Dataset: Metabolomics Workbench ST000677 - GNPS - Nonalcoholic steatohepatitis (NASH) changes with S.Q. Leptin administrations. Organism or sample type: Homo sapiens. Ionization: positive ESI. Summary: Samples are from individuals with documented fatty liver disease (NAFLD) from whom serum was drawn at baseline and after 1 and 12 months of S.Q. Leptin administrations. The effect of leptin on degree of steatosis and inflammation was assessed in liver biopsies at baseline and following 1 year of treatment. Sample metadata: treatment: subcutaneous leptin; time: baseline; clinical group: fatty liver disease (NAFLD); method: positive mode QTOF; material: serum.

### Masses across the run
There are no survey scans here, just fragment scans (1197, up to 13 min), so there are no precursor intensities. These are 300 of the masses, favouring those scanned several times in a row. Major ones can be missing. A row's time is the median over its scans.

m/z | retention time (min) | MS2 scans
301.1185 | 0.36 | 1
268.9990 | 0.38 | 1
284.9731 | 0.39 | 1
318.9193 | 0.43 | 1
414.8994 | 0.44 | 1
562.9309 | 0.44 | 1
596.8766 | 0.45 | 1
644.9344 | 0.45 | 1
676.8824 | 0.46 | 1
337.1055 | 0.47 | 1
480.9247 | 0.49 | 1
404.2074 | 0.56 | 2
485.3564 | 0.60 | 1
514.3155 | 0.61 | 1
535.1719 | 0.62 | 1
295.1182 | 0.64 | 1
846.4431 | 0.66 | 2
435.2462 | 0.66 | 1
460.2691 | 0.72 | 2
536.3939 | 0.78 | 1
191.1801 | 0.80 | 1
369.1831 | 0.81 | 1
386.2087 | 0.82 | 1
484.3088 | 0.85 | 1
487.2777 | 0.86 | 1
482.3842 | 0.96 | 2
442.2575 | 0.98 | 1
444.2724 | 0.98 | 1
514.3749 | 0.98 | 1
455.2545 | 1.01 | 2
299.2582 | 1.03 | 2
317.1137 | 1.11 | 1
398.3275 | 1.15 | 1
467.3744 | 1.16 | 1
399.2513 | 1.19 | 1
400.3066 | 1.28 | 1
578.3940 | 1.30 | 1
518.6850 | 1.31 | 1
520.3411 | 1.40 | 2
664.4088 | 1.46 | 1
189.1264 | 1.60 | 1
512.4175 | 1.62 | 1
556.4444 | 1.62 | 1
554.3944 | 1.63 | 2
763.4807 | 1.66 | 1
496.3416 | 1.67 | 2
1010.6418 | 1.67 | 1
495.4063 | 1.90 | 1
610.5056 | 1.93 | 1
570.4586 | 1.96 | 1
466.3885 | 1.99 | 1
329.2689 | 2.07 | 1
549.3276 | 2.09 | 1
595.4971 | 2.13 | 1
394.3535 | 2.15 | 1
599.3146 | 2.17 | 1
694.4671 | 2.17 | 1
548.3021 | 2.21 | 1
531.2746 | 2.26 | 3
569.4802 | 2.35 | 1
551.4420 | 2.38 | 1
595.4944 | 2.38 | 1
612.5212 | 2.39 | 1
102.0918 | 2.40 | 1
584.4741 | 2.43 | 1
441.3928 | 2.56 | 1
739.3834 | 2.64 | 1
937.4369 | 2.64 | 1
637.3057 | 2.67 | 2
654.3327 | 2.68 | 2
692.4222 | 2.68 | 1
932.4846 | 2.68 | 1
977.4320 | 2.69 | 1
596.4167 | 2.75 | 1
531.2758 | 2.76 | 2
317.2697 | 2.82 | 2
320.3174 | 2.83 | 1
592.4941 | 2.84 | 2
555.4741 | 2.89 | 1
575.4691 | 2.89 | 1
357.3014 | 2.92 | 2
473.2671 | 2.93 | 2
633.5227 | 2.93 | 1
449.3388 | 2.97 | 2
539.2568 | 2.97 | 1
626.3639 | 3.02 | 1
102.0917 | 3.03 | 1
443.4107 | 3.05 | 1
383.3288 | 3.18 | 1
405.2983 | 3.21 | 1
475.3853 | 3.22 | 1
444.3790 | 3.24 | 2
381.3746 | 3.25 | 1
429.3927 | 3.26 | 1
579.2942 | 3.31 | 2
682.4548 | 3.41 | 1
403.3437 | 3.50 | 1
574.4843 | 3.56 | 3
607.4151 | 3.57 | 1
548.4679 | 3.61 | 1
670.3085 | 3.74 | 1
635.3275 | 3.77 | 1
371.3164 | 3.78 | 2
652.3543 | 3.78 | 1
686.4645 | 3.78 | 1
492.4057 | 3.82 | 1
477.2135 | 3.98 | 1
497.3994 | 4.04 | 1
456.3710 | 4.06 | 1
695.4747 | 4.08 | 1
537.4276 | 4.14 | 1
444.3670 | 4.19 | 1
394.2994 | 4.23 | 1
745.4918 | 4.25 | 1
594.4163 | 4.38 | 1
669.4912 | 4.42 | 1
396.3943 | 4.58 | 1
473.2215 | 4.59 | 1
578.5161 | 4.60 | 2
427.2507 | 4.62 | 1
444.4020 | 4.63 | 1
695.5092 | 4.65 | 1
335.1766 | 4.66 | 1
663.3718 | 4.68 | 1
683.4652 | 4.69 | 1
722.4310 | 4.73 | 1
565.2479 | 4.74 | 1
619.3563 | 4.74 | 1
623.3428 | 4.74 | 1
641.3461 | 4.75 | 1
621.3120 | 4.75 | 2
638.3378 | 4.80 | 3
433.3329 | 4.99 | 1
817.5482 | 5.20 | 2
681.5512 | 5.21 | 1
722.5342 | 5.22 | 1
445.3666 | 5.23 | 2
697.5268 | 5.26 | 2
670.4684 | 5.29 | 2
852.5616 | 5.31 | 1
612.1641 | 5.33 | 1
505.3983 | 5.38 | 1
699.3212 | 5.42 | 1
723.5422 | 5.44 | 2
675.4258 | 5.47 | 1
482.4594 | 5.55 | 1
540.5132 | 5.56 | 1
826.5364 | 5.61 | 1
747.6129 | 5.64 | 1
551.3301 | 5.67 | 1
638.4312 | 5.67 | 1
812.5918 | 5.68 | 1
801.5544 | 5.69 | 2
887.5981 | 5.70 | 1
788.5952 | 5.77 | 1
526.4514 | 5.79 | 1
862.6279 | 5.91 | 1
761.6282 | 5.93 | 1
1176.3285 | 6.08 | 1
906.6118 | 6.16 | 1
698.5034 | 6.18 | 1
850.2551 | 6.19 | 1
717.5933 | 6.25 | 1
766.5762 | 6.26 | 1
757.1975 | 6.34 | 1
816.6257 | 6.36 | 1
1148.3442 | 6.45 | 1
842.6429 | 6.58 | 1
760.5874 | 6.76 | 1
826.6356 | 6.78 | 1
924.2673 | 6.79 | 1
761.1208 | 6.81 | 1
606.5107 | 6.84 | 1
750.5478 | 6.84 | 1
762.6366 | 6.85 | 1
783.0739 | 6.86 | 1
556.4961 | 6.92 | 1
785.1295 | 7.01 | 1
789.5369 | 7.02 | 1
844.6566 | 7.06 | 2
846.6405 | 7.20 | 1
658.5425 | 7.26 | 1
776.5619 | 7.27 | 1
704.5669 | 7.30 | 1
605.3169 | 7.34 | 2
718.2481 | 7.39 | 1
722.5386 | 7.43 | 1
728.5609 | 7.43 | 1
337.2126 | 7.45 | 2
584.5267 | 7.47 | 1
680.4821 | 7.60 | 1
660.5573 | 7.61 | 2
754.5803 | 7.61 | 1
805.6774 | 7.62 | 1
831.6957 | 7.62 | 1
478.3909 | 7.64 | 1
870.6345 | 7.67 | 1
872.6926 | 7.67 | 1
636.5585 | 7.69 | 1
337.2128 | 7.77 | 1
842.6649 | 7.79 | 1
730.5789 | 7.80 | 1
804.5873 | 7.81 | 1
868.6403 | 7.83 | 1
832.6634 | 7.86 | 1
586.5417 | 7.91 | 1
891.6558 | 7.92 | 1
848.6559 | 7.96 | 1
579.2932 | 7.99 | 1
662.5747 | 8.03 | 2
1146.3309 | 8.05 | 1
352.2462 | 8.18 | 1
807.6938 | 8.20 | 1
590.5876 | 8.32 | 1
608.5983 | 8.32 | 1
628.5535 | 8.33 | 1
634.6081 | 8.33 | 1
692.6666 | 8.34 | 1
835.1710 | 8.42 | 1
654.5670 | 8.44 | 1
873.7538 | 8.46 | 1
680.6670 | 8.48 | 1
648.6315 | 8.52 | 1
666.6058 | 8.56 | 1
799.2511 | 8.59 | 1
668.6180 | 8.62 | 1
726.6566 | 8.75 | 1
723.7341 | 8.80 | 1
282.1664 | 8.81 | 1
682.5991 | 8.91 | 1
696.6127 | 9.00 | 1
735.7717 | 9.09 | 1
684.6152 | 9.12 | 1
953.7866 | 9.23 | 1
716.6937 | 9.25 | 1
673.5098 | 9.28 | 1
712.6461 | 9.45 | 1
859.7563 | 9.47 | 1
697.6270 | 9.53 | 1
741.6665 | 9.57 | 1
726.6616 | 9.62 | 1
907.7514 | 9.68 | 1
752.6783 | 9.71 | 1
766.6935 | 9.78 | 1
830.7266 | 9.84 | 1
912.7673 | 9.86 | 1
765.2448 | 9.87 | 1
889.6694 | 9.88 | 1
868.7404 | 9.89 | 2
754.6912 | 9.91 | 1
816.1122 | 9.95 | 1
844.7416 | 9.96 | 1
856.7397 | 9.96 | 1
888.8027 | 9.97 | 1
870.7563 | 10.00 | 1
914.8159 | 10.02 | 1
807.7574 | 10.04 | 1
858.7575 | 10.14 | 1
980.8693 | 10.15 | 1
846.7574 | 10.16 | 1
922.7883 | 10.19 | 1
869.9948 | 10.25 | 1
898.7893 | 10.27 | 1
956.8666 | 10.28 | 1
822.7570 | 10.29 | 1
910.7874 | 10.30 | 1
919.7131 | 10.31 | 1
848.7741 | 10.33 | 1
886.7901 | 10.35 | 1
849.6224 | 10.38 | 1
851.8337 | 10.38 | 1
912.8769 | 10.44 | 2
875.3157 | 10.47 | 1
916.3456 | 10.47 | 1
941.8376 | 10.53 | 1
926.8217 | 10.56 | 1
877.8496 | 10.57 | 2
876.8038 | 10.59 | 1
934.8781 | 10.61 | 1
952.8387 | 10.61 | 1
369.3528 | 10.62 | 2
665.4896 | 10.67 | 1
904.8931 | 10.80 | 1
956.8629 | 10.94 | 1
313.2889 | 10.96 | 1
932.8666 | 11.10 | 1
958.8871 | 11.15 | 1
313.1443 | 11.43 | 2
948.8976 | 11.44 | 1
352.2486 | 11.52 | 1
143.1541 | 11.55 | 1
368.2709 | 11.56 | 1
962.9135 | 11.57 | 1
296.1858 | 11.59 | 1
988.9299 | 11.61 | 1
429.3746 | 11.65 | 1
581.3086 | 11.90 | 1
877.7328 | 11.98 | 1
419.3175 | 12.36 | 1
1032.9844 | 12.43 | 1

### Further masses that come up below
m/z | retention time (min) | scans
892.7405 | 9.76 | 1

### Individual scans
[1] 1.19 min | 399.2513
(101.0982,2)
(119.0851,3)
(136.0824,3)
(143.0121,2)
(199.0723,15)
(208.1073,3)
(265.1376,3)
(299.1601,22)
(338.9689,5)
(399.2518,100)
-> [M+H]+ of C18H39O7P; best candidate, uncertain: Tri(butoxyethyl)phosphate, CCCCOCCOP(=O)(OCCOCCCC)OCCOCCCC. Likely class: Organic phosphoric acids and derivatives.
Ranked candidates for C18H39O7P [M+H]+:
Tri(butoxyethyl)phosphate, CCCCOCCOP(=O)(OCCOCCCC)OCCOCCCC, p=71%
tris[1-(2-methylpropoxy)ethyl] phosphate, CC(C)COC(C)OP(=O)(OC(C)OCC(C)C)OC(C)OCC(C)C, p=5%
none of these, p=24%
Fragment ions:
399.2518 C18H40O7P+ precursor
299.1601 C12H28O6P+ (loss of C6H12O)
199.0723 C6H16O5P+
119.0851 C9H11+

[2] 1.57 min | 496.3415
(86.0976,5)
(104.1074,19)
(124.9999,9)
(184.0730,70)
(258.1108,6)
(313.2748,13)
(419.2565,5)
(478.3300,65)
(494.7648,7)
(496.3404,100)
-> Fragments are those of a lysophosphatidylcholine. Mass fits LPC 16:0, C24H50NO7P, as [M+H]+. Branching and the place of the chain on the backbone are not determined.
Fragment ions:
496.3404 C24H51NO7P+ precursor
478.3300 C24H49NO6P+ (loss of H2O)
419.2565 C21H40O6P+
313.2748 C19H37O3+ (loss of C5H14NO4P)
258.1108 C8H21NO6P+
184.0730 C5H15NO4P+
124.9999 C2H6O4P+
104.1074 C5H14NO+

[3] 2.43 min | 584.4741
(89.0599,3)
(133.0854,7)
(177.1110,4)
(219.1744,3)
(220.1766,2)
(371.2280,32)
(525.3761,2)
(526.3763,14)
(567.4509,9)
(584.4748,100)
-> [M+NH4]+ of C30H62O9; a weak lead is CCCCCCCCCCCCCCOCCOCCOCCOCCOCCOCCOCCOCCO or something close to it. Likely class: Organooxygen compounds.
Ranked candidates for C30H62O9 [M+NH4]+:
CCCCCCCCCCCCCCOCCOCCOCCOCCOCCOCCOCCOCCO, p=39%
CCCCCCCCCCCCC(C)OCCOCCOCCOCCOCCOCCOCCOCCO (in silico), p=5%
none of these, p=56%
Fragment ions:
584.4748 C30H66NO9+ precursor
567.4509 C30H63O9+ (loss of NH3)
371.2280 C16H35O9+
219.1744 C15H23O+
133.0854 C6H13O3+
89.0599 C4H9O2+

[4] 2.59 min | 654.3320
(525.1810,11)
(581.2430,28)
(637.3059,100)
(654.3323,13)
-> [M+NH4]+ of C33H50O8P2; best candidate, uncertain: CC(C)(C)c1ccc(OP2(=O)OCC3(CO2)COP(=O)(Oc2ccc(C(C)(C)C)cc2C(C)(C)C)OC3)c(C(C)(C)C)c1.
Ranked candidates for C33H50O8P2 [M+NH4]+:
CC(C)(C)c1ccc(OP2(=O)OCC3(CO2)COP(=O)(Oc2ccc(C(C)(C)C)cc2C(C)(C)C)OC3)c(C(C)(C)C)c1, p=63%
none of these, p=37%
Fragment ions:
654.3323 C33H54NO8P2+ precursor
637.3059 C33H51O8P2+ (loss of NH3)
581.2430 C29H43O8P2+ (loss of C4H11N)
525.1810 C25H35O8P2+ (loss of C8H19N)

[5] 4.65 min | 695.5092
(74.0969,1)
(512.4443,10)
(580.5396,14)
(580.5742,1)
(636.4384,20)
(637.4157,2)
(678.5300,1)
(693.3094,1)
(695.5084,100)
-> [M+Na]+ of SM 32:2;O2, C37H73N2O6P.
Fragment ions:
695.5084 C37H73N2NaO6P+ precursor
636.4384 C34H64NNaO6P+ (loss of C3H9N)
74.0969 C4H12N+

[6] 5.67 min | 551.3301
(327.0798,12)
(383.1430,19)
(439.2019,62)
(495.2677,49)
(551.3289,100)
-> [M+H]+ of C34H47O4P; best candidate, uncertain: bis(2,4-ditert-butylphenyl) phenyl phosphate, CC(C)(C)c1ccc(OP(=O)(Oc2ccccc2)Oc2ccc(C(C)(C)C)cc2C(C)(C)C)c(C(C)(C)C)c1. Likely class: Organic phosphoric acids and derivatives.
Ranked candidates for C34H47O4P [M+H]+:
bis(2,4-ditert-butylphenyl) phenyl phosphate, CC(C)(C)c1ccc(OP(=O)(Oc2ccccc2)Oc2ccc(C(C)(C)C)cc2C(C)(C)C)c(C(C)(C)C)c1, p=55%
none of these, p=45%
Fragment ions:
551.3289 C34H48O4P+ precursor
495.2677 C30H40O4P+ (loss of C4H8)
439.2019 C26H32O4P+ (loss of C8H16)
383.1430 C22H24O4P+ (loss of C12H24)
327.0798 C18H16O4P+

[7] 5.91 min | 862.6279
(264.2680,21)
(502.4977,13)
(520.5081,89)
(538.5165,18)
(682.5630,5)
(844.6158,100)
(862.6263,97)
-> A weak lead: Hex2Cer 34:1;O2, C46H87NO13, [M+H]+.
Fragment ions:
862.6263 C46H88NO13+ precursor
844.6158 C46H86NO12+ (loss of H2O)
682.5630 C40H76NO7+ (loss of C6H12O6)
538.5165 C34H68NO3+
520.5081 C34H66NO2+
502.4977 C34H64NO+
264.2680 C18H34N+

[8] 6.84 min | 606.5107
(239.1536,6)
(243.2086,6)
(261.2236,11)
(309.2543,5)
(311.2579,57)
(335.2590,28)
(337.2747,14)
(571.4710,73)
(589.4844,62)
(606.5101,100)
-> The fragments point to diacylglycerol: DG 16:1_18:3, C37H64O5, [M+NH4]+.
Fragment ions:
606.5101 C37H68NO5+ precursor
589.4844 C37H65O5+ (loss of NH3)
571.4710 C37H63O4+ (loss of H2O + NH3)
337.2747 C21H37O3+
335.2590 C21H35O3+
311.2579 C19H35O3+

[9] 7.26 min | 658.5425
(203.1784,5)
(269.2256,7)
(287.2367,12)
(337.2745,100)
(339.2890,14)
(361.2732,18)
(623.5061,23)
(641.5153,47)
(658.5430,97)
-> DG 18:2_20:4, C41H68O5, [M+NH4]+; diacylglycerol by its class-specific fragments. Double-bond positions are not determined.
Fragment ions:
658.5430 C41H72NO5+ precursor
641.5153 C41H69O5+ (loss of NH3)
623.5061 C41H67O4+ (loss of H2O + NH3)
361.2732 C23H37O3+
339.2890 C21H39O3+
337.2745 C21H37O3+
287.2367 C20H31O+
269.2256 C20H29+
203.1784 C15H23+

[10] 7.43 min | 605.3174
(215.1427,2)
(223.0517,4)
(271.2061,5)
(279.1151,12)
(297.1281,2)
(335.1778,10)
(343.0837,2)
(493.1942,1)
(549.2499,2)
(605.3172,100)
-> Putatively Bis (2,4-di-tert-butylphenyl) pentaerythritol diphosphite (C33H50O6P2, [M+H]+): CC(C)(C)c1ccc(OP2OCC3(CO2)COP(Oc2ccc(C(C)(C)C)cc2C(C)(C)C)OC3)c(C(C)(C)C)c1 Regioisomers cannot be ruled out by MS2.
Fragment ions:
605.3172 C33H51O6P2+ precursor
335.1778 C19H28O3P+
297.1281 C22H17O+
279.1151 C15H20O3P+
271.2061 C19H27O+
223.0517 C11H12O3P+
215.1427 C15H19O+

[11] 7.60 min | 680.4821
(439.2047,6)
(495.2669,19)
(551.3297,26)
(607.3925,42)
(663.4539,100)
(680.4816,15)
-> Likely Tris(2,4-di-tert-butylphenyl)phosphate, CC(C)(C)c1ccc(OP(=O)(Oc2ccc(C(C)(C)C)cc2C(C)(C)C)Oc2ccc(C(C)(C)C)cc2C(C)(C)C)c(C(C)(C)C)c1 (C42H63O4P, [M+NH4]+). Likely class: Organic phosphoric acids and derivatives.
Ranked candidates for C42H63O4P [M+NH4]+:
Tris(2,4-di-tert-butylphenyl)phosphate, CC(C)(C)c1ccc(OP(=O)(Oc2ccc(C(C)(C)C)cc2C(C)(C)C)Oc2ccc(C(C)(C)C)cc2C(C)(C)C)c(C(C)(C)C)c1, p=73%
tris(3,5-ditert-butylphenyl) phosphate, CC(C)(C)c1cc(OP(=O)(Oc2cc(C(C)(C)C)cc(C(C)(C)C)c2)Oc2cc(C(C)(C)C)cc(C(C)(C)C)c2)cc(C(C)(C)C)c1, p=4%
none of these, p=23%
Fragment ions:
680.4816 C42H67NO4P+ precursor
663.4539 C42H64O4P+ (loss of NH3)
607.3925 C38H56O4P+ (loss of C4H11N)
551.3297 C34H48O4P+ (loss of C8H19N)
495.2669 C30H40O4P+ (loss of C12H27N)
439.2047 C26H32O4P+

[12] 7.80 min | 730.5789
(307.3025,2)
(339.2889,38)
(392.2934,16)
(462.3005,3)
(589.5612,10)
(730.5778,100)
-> A weak lead: PE O-36:2, C41H80NO7P, [M+H]+.
Fragment ions:
730.5778 C41H81NO7P+ precursor
462.3005 C23H45NO6P+
339.2889 C21H39O3+

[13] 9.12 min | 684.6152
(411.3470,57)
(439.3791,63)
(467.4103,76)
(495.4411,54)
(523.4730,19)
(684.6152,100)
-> Level 3: TG 38:0 | C41H78O6 | [M+NH4]+. Only the total of carbons and double bonds is known.
Fragment ions:
684.6152 C41H82NO6+ precursor
523.4730 C33H63O4+ (loss of C8H19NO2)
495.4411 C31H59O4+ (loss of C10H23NO2)
467.4103 C29H55O4+
439.3791 C27H51O4+
411.3470 C25H47O4+

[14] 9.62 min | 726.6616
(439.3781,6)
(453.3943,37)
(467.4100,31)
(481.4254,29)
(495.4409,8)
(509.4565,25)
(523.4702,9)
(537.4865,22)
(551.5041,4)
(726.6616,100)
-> triacylglycerol; TG 41:0; C44H84O6; [M+NH4]+.
Fragment ions:
726.6616 C44H88NO6+ precursor
551.5041 C35H67O4+ (loss of C9H21NO2)
537.4865 C34H65O4+ (loss of C10H23NO2)
523.4702 C33H63O4+
509.4565 C32H61O4+
495.4409 C31H59O4+
481.4254 C30H57O4+
467.4100 C29H55O4+
453.3943 C28H53O4+
439.3781 C27H51O4+

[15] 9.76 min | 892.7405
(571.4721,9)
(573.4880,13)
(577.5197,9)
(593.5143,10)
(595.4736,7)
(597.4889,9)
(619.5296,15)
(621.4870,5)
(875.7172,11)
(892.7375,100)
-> Lipid: TG 54:8 (C57H94O6, [M+NH4]+).
Fragment ions:
892.7375 C57H98NO6+ precursor
875.7172 C57H95O6+ (loss of NH3)
621.4870 C41H65O4+
619.5296 C39H71O5+
597.4889 C39H65O4+
595.4736 C39H63O4+
593.5143 C37H69O5+
577.5197 C37H69O4+
573.4880 C37H65O4+
571.4721 C37H63O4+

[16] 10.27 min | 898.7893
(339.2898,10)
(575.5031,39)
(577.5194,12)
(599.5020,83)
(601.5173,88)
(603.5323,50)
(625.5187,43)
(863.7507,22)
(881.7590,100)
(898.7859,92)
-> triacylglycerol; TG 54:5; C57H100O6; [M+NH4]+. Sum composition; the individual chains are not resolved.
Fragment ions:
898.7859 C57H104NO6+ precursor
881.7590 C57H101O6+ (loss of NH3)
863.7507 C57H99O5+ (loss of H2O + NH3)
625.5187 C41H69O4+
603.5323 C39H71O4+
601.5173 C39H69O4+
599.5020 C39H67O4+
577.5194 C37H69O4+
575.5031 C37H67O4+
339.2898 C21H39O3+

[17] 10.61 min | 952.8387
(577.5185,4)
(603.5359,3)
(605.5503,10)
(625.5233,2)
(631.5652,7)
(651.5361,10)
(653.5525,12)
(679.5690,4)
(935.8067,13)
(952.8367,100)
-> [M+NH4]+ of TG 58:6, C61H106O6 (rule-based lipid annotation). Only the total of carbons and double bonds is known.
Fragment ions:
952.8367 C61H110NO6+ precursor
935.8067 C61H107O6+ (loss of NH3)
679.5690 C45H75O4+
653.5525 C43H73O4+
651.5361 C43H71O4+
631.5652 C41H75O4+
625.5233 C41H69O4+
605.5503 C39H73O4+
603.5359 C39H71O4+
577.5185 C37H69O4+

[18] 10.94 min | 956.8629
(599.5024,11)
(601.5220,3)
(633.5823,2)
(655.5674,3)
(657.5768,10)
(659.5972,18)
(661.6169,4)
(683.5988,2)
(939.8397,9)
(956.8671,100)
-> [M+NH4]+ of TG 58:4, C61H110O6 (rule-based lipid annotation).
Fragment ions:
956.8671 C61H114NO6+ precursor
939.8397 C61H111O6+ (loss of NH3)
683.5988 C45H79O4+
661.6169 C43H81O4+
659.5972 C43H79O4+
655.5674 C43H75O4+
633.5823 C41H77O4+
601.5220 C39H69O4+
599.5024 C39H67O4+

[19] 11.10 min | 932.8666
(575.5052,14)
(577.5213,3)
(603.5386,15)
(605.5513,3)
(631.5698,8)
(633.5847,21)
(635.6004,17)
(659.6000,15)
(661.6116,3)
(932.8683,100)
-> Level 3: TG 56:2 | C59H110O6 | [M+NH4]+. Only the total of carbons and double bonds is known.
Fragment ions:
932.8683 C59H114NO6+ precursor
661.6116 C43H81O4+
659.6000 C43H79O4+
635.6004 C41H79O4+
633.5847 C41H77O4+
631.5698 C41H75O4+
605.5513 C39H73O4+
603.5386 C39H71O4+
577.5213 C37H69O4+
575.5052 C37H67O4+

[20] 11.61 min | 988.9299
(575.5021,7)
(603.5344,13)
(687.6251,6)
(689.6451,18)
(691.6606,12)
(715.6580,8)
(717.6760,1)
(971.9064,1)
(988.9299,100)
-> triacylglycerol; TG 60:2; C63H118O6; [M+NH4]+. Only the total of carbons and double bonds is known.
Fragment ions:
988.9299 C63H122NO6+ precursor
971.9064 C63H119O6+ (loss of NH3)
717.6760 C47H89O4+
715.6580 C47H87O4+
691.6606 C45H87O4+
689.6451 C45H85O4+
687.6251 C45H83O4+
603.5344 C39H71O4+
575.5021 C37H67O4+

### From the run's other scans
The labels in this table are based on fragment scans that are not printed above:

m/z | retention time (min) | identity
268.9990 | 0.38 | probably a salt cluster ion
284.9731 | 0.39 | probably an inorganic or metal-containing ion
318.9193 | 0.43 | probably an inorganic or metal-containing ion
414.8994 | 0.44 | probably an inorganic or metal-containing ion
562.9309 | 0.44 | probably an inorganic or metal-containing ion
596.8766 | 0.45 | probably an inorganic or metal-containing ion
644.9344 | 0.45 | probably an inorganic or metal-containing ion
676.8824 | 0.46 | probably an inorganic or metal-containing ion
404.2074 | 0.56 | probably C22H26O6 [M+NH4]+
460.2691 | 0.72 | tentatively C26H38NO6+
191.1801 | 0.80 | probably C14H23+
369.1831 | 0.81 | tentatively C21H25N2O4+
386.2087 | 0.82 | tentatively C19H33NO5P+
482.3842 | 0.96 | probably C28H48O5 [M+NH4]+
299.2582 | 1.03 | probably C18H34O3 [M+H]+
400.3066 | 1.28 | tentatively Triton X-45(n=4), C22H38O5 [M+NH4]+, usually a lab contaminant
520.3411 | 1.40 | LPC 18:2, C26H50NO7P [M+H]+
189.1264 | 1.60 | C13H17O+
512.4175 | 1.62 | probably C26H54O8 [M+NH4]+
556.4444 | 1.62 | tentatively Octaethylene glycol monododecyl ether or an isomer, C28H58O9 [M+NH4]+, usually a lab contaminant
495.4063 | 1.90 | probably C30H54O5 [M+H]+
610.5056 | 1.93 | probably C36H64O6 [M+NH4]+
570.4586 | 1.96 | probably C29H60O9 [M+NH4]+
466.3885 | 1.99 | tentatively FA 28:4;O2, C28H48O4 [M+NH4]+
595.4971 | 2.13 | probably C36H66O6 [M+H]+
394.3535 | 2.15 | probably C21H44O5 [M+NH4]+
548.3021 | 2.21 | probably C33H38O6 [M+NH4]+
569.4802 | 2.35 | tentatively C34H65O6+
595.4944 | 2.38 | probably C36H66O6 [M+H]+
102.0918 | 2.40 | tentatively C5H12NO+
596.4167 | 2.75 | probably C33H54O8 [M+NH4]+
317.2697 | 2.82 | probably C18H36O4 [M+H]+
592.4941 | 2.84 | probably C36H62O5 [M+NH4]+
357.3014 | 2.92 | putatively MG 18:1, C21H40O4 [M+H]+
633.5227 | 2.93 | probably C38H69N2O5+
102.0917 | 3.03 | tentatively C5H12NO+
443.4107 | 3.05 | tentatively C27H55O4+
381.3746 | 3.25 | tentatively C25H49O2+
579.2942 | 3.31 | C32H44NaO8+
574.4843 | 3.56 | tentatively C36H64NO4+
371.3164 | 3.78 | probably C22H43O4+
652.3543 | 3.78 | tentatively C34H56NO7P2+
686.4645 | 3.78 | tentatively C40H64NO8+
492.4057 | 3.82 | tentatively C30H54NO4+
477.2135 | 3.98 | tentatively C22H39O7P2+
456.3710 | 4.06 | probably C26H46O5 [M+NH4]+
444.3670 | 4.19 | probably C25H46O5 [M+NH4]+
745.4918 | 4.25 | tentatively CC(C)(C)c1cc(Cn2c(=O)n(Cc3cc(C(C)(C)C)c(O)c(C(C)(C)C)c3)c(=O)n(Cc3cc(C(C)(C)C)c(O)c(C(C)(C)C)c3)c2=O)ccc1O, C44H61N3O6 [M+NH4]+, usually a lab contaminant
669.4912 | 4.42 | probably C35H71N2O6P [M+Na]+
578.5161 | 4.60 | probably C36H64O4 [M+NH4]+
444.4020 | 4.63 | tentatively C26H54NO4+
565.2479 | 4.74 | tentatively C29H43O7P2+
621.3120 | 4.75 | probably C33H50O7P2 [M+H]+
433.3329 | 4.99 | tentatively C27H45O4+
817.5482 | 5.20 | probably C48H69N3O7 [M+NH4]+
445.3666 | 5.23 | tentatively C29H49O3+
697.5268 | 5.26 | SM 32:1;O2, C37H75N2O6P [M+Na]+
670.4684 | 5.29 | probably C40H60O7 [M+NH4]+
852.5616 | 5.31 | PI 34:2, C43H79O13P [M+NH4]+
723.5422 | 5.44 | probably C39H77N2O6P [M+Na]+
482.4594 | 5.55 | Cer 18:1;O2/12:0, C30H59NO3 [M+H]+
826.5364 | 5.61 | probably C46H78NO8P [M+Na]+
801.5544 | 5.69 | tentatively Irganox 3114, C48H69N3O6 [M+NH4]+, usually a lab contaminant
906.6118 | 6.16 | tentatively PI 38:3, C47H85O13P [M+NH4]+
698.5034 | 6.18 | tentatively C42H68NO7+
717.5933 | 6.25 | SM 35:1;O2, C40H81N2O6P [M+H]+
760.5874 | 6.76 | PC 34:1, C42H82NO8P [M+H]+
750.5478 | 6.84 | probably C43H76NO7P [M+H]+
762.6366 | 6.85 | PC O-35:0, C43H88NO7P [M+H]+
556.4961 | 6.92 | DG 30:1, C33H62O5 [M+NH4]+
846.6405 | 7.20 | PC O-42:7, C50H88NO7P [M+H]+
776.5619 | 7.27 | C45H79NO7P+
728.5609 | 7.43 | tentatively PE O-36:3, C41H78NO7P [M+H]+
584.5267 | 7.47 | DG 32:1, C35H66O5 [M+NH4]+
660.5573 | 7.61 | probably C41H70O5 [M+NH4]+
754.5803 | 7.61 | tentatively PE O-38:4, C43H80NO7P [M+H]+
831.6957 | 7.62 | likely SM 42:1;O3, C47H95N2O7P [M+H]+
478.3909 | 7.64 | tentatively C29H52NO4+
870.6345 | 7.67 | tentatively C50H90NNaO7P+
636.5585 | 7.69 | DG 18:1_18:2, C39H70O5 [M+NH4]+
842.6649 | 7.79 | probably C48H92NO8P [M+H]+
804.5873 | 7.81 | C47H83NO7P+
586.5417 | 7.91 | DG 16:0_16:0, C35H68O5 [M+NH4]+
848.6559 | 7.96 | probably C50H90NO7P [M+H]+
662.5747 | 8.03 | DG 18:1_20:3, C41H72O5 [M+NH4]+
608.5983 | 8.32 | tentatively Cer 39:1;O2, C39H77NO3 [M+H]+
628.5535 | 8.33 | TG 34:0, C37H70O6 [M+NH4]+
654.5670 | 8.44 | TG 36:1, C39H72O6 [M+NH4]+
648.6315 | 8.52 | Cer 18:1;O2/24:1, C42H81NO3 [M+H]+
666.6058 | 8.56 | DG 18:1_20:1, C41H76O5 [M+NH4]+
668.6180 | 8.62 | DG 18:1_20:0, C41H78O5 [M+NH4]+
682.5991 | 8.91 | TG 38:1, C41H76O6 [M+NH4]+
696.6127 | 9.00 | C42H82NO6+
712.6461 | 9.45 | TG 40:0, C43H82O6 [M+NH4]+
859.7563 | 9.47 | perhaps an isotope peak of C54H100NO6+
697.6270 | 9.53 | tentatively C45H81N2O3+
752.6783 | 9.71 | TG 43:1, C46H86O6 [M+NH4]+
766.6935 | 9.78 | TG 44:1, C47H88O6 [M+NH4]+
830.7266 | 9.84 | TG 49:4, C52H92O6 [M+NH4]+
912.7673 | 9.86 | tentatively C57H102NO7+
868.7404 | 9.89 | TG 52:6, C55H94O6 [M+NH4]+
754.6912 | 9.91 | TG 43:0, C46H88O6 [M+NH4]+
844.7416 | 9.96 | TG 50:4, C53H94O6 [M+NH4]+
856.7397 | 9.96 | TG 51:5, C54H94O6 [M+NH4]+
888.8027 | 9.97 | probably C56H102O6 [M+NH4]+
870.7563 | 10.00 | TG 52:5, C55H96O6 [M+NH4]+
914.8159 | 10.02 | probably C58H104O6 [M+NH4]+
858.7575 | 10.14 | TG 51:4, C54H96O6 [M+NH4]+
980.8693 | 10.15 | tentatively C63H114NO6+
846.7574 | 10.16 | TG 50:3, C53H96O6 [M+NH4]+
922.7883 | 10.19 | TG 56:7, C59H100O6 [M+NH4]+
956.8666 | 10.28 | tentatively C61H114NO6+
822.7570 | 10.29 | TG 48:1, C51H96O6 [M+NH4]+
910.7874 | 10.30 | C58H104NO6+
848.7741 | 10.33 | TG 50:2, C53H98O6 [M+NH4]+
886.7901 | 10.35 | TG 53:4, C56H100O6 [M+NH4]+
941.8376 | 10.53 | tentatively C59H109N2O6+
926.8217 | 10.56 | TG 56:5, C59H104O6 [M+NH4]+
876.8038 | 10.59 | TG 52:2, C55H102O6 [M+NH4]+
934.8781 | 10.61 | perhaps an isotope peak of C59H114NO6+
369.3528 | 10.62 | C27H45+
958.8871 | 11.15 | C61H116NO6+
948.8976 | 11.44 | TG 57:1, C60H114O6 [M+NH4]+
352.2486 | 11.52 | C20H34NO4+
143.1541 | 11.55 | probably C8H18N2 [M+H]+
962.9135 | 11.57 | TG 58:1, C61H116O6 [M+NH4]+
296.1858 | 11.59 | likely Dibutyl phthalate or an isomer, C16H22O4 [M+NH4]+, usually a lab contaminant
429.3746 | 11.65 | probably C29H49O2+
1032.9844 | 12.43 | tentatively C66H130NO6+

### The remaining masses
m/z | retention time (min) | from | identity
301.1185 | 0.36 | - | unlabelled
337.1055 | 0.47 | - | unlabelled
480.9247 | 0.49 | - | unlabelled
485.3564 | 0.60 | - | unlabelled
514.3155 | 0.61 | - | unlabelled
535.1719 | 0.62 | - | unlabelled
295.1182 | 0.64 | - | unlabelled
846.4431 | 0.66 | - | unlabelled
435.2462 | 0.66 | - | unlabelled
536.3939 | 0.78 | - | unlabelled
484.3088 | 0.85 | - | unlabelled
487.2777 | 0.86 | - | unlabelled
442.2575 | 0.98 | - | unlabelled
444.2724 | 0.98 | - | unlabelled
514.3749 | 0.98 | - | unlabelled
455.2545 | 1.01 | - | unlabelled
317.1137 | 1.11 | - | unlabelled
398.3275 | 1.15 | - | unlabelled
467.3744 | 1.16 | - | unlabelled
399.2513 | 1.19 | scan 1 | tentatively Tri(butoxyethyl)phosphate, C18H39O7P [M+H]+, usually a lab contaminant
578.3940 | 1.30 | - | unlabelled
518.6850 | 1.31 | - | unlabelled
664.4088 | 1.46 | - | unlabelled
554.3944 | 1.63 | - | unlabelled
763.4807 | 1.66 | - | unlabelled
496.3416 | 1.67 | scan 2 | LPC 16:0, C24H50NO7P [M+H]+
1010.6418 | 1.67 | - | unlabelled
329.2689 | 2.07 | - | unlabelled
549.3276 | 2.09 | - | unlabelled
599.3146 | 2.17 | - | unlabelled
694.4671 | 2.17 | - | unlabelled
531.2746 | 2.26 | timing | probably [M+H]+ of the molecule that gives 548.3021 (C33H38O6)
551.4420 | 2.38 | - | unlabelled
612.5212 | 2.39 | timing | probably [M+NH4]+ of the molecule that gives 595.4944 (C36H66O6)
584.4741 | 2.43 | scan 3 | tentatively CCCCCCCCCCCCCCOCCOCCOCCOCCOCCOCCOCCOCCO or an isomer, C30H62O9 [M+NH4]+, usually a lab contaminant
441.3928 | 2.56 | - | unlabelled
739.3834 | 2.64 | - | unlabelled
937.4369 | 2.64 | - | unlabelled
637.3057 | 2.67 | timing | probably [M+H]+ of the molecule that gives 654.3327 (C33H50O8P2), usually a lab contaminant
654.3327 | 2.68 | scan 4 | tentatively CC(C)(C)c1ccc(OP2(=O)OCC3(CO2)COP(=O)(Oc2ccc(C(C)(C)C)cc2C(C)(C)C)OC3)c(C(C)(C)C)c1, C33H50O8P2 [M+NH4]+, usually a lab contaminant
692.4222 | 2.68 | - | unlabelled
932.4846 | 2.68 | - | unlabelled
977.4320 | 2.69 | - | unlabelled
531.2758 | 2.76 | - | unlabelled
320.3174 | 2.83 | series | likely an ethoxylated polymer, in a series with steps of C2H4O
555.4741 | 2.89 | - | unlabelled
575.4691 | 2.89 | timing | probably [M+H]+ of the molecule that gives 592.4941 (C36H62O5)
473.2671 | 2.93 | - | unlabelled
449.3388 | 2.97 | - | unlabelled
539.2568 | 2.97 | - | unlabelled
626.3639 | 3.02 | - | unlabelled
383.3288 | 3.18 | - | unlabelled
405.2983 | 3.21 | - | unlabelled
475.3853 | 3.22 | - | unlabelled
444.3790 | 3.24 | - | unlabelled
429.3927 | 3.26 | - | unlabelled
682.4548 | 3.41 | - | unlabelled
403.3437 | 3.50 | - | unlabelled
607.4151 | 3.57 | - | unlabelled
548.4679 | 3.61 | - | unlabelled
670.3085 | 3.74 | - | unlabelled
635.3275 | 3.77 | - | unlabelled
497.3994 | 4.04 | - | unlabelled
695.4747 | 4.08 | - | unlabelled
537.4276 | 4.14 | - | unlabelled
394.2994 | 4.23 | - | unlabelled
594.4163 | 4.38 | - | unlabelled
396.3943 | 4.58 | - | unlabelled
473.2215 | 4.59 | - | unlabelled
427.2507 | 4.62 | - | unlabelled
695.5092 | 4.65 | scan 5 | SM 32:2;O2, C37H73N2O6P [M+Na]+
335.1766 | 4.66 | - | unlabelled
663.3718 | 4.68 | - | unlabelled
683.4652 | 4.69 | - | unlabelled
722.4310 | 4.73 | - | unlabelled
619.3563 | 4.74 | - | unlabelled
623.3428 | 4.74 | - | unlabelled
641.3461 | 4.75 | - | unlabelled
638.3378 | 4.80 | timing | probably [M+NH4]+ of the molecule that gives 621.3120 (C33H50O7P2)
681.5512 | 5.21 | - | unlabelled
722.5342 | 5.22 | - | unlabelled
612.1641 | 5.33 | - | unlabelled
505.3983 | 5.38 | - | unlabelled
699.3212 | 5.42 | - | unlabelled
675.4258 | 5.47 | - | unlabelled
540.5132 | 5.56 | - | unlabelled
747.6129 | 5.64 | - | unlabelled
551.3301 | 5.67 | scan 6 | tentatively bis(2,4-ditert-butylphenyl) phenyl phosphate, C34H47O4P [M+H]+, usually a lab contaminant
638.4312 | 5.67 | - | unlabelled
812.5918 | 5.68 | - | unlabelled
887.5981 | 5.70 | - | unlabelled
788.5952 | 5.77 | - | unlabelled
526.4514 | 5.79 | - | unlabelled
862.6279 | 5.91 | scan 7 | tentatively Hex2Cer 34:1;O2, C46H87NO13 [M+H]+
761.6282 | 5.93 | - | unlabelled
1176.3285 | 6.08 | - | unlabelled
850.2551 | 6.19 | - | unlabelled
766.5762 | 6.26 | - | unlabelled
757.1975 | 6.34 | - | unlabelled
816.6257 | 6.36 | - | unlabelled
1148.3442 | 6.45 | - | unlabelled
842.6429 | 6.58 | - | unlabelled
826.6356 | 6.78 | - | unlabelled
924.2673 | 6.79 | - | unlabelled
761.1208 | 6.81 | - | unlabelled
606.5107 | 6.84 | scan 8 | DG 16:1_18:3, C37H64O5 [M+NH4]+
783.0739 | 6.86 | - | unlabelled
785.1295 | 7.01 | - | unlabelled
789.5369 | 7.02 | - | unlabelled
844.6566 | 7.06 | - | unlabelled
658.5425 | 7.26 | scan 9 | DG 18:2_20:4, C41H68O5 [M+NH4]+
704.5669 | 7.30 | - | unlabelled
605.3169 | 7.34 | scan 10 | putatively Bis (2,4-di-tert-butylphenyl) pentaerythritol diphosphite, C33H50O6P2 [M+H]+, usually a lab contaminant
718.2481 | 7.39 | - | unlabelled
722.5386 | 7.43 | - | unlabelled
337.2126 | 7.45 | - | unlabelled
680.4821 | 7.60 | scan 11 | likely Tris(2,4-di-tert-butylphenyl)phosphate, C42H63O4P [M+NH4]+, usually a lab contaminant
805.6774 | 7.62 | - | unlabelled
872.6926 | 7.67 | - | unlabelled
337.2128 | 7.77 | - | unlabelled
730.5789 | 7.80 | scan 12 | tentatively PE O-36:2, C41H80NO7P [M+H]+
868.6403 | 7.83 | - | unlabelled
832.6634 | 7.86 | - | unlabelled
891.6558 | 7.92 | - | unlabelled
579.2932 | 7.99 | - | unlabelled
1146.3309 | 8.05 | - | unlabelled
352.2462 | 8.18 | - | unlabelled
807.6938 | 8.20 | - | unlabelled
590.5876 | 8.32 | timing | probably [M+H-H2O]+ of the molecule that gives 608.5983 (tentatively Cer 39:1;O2)
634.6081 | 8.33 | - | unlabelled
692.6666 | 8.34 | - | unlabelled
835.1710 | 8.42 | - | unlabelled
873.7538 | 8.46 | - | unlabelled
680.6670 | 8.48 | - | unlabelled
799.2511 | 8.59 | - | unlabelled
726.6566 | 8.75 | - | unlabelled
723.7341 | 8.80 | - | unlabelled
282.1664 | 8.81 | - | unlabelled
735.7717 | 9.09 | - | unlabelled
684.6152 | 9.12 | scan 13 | TG 38:0, C41H78O6 [M+NH4]+
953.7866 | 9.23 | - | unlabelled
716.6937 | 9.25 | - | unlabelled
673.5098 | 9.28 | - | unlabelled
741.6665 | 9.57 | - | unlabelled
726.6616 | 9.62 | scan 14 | TG 41:0, C44H84O6 [M+NH4]+
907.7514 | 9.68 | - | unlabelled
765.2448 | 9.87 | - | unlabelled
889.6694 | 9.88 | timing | probably [M+K]+ of the molecule that gives 868.7404 (TG 52:6)
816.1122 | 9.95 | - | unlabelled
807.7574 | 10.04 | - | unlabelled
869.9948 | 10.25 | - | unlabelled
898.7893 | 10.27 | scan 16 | TG 54:5, C57H100O6 [M+NH4]+
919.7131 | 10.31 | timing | probably [M+K]+ of the molecule that gives 898.7893 (TG 54:5)
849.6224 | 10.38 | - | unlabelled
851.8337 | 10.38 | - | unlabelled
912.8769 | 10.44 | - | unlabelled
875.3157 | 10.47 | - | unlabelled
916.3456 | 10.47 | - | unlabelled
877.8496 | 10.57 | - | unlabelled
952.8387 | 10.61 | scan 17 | TG 58:6, C61H106O6 [M+NH4]+
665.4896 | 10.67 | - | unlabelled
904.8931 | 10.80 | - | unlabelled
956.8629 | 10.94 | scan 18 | TG 58:4, C61H110O6 [M+NH4]+
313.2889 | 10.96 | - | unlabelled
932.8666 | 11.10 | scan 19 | TG 56:2, C59H110O6 [M+NH4]+
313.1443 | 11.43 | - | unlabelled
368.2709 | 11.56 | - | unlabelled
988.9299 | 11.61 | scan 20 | TG 60:2, C63H118O6 [M+NH4]+
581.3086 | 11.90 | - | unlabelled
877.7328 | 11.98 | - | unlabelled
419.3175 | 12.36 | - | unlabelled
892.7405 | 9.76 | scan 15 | TG 54:8, C57H94O6 [M+NH4]+

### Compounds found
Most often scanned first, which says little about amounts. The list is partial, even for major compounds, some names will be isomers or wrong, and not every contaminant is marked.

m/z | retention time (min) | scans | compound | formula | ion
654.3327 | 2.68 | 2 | tentatively CC(C)(C)c1ccc(OP2(=O)OCC3(CO2)COP(=O)(Oc2ccc(C(C)(C)C)cc2C(C)(C)C)OC3)c(C(C)(C)C)c1, usually a lab contaminant | C33H50O8P2 | [M+NH4]+
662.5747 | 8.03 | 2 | DG 18:1_20:3 | C41H72O5 | [M+NH4]+
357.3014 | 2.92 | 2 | putatively MG 18:1 | C21H40O4 | [M+H]+
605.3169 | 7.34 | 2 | putatively Bis (2,4-di-tert-butylphenyl) pentaerythritol diphosphite, usually a lab contaminant | C33H50O6P2 | [M+H]+
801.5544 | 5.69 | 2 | tentatively Irganox 3114, usually a lab contaminant | C48H69N3O6 | [M+NH4]+
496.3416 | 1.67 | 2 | LPC 16:0 | C24H50NO7P | [M+H]+
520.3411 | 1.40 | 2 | LPC 18:2 | C26H50NO7P | [M+H]+
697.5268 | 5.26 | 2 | SM 32:1;O2 | C37H75N2O6P | [M+Na]+
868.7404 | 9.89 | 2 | TG 52:6 | C55H94O6 | [M+NH4]+
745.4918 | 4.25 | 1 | tentatively CC(C)(C)c1cc(Cn2c(=O)n(Cc3cc(C(C)(C)C)c(O)c(C(C)(C)C)c3)c(=O)n(Cc3cc(C(C)(C)C)c(O)c(C(C)(C)C)c3)c2=O)ccc1O, usually a lab contaminant | C44H61N3O6 | [M+NH4]+
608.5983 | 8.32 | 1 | tentatively Cer 39:1;O2 | C39H77NO3 | [M+H]+
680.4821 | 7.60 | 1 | likely Tris(2,4-di-tert-butylphenyl)phosphate, usually a lab contaminant | C42H63O4P | [M+NH4]+
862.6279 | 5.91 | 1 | tentatively Hex2Cer 34:1;O2 | C46H87NO13 | [M+H]+
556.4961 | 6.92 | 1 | DG 30:1 | C33H62O5 | [M+NH4]+
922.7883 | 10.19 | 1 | TG 56:7 | C59H100O6 | [M+NH4]+
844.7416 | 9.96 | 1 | TG 50:4 | C53H94O6 | [M+NH4]+
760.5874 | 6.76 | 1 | PC 34:1 | C42H82NO8P | [M+H]+
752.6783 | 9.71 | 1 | TG 43:1 | C46H86O6 | [M+NH4]+
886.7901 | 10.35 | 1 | TG 53:4 | C56H100O6 | [M+NH4]+
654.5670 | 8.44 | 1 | TG 36:1 | C39H72O6 | [M+NH4]+
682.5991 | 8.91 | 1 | TG 38:1 | C41H76O6 | [M+NH4]+
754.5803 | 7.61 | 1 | tentatively PE O-38:4 | C43H80NO7P | [M+H]+
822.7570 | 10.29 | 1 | TG 48:1 | C51H96O6 | [M+NH4]+
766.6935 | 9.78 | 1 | TG 44:1 | C47H88O6 | [M+NH4]+
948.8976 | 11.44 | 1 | TG 57:1 | C60H114O6 | [M+NH4]+
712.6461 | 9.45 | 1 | TG 40:0 | C43H82O6 | [M+NH4]+
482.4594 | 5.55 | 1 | Cer 18:1;O2/12:0 | C30H59NO3 | [M+H]+
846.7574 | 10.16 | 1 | TG 50:3 | C53H96O6 | [M+NH4]+
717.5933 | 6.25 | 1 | SM 35:1;O2 | C40H81N2O6P | [M+H]+
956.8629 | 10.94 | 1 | TG 58:4 | C61H110O6 | [M+NH4]+
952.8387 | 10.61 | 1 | TG 58:6 | C61H106O6 | [M+NH4]+
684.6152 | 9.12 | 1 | TG 38:0 | C41H78O6 | [M+NH4]+
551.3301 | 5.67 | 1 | tentatively bis(2,4-ditert-butylphenyl) phenyl phosphate, usually a lab contaminant | C34H47O4P | [M+H]+
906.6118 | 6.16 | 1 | tentatively PI 38:3 | C47H85O13P | [M+NH4]+
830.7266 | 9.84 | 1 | TG 49:4 | C52H92O6 | [M+NH4]+
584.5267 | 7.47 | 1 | DG 32:1 | C35H66O5 | [M+NH4]+
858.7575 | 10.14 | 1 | TG 51:4 | C54H96O6 | [M+NH4]+
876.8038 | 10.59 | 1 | TG 52:2 | C55H102O6 | [M+NH4]+
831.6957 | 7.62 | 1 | likely SM 42:1;O3 | C47H95N2O7P | [M+H]+
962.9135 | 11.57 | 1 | TG 58:1 | C61H116O6 | [M+NH4]+
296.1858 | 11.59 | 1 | likely Dibutyl phthalate or an isomer, usually a lab contaminant | C16H22O4 | [M+NH4]+
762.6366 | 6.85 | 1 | PC O-35:0 | C43H88NO7P | [M+H]+
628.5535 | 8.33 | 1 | TG 34:0 | C37H70O6 | [M+NH4]+
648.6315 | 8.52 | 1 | Cer 18:1;O2/24:1 | C42H81NO3 | [M+H]+
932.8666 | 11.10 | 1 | TG 56:2 | C59H110O6 | [M+NH4]+
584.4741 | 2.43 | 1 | tentatively CCCCCCCCCCCCCCOCCOCCOCCOCCOCCOCCOCCOCCO or an isomer, usually a lab contaminant | C30H62O9 | [M+NH4]+
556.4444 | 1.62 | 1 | tentatively Octaethylene glycol monododecyl ether or an isomer, usually a lab contaminant | C28H58O9 | [M+NH4]+
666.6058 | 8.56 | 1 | DG 18:1_20:1 | C41H76O5 | [M+NH4]+
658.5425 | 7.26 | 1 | DG 18:2_20:4 | C41H68O5 | [M+NH4]+
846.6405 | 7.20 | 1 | PC O-42:7 | C50H88NO7P | [M+H]+
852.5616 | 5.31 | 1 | PI 34:2 | C43H79O13P | [M+NH4]+
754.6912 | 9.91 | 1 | TG 43:0 | C46H88O6 | [M+NH4]+
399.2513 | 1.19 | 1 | tentatively Tri(butoxyethyl)phosphate, usually a lab contaminant | C18H39O7P | [M+H]+
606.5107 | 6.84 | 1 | DG 16:1_18:3 | C37H64O5 | [M+NH4]+
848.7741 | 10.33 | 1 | TG 50:2 | C53H98O6 | [M+NH4]+
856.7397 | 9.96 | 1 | TG 51:5 | C54H94O6 | [M+NH4]+
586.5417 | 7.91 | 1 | DG 16:0_16:0 | C35H68O5 | [M+NH4]+
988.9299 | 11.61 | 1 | TG 60:2 | C63H118O6 | [M+NH4]+
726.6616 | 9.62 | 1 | TG 41:0 | C44H84O6 | [M+NH4]+
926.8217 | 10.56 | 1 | TG 56:5 | C59H104O6 | [M+NH4]+
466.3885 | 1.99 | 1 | tentatively FA 28:4;O2 | C28H48O4 | [M+NH4]+
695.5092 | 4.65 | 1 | SM 32:2;O2 | C37H73N2O6P | [M+Na]+
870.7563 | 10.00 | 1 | TG 52:5 | C55H96O6 | [M+NH4]+
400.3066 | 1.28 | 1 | tentatively Triton X-45(n=4), usually a lab contaminant | C22H38O5 | [M+NH4]+
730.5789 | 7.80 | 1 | tentatively PE O-36:2 | C41H80NO7P | [M+H]+
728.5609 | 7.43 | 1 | tentatively PE O-36:3 | C41H78NO7P | [M+H]+
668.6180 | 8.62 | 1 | DG 18:1_20:0 | C41H78O5 | [M+NH4]+
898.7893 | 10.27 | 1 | TG 54:5 | C57H100O6 | [M+NH4]+
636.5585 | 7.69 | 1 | DG 18:1_18:2 | C39H70O5 | [M+NH4]+
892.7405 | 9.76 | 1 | TG 54:8 | C57H94O6 | [M+NH4]+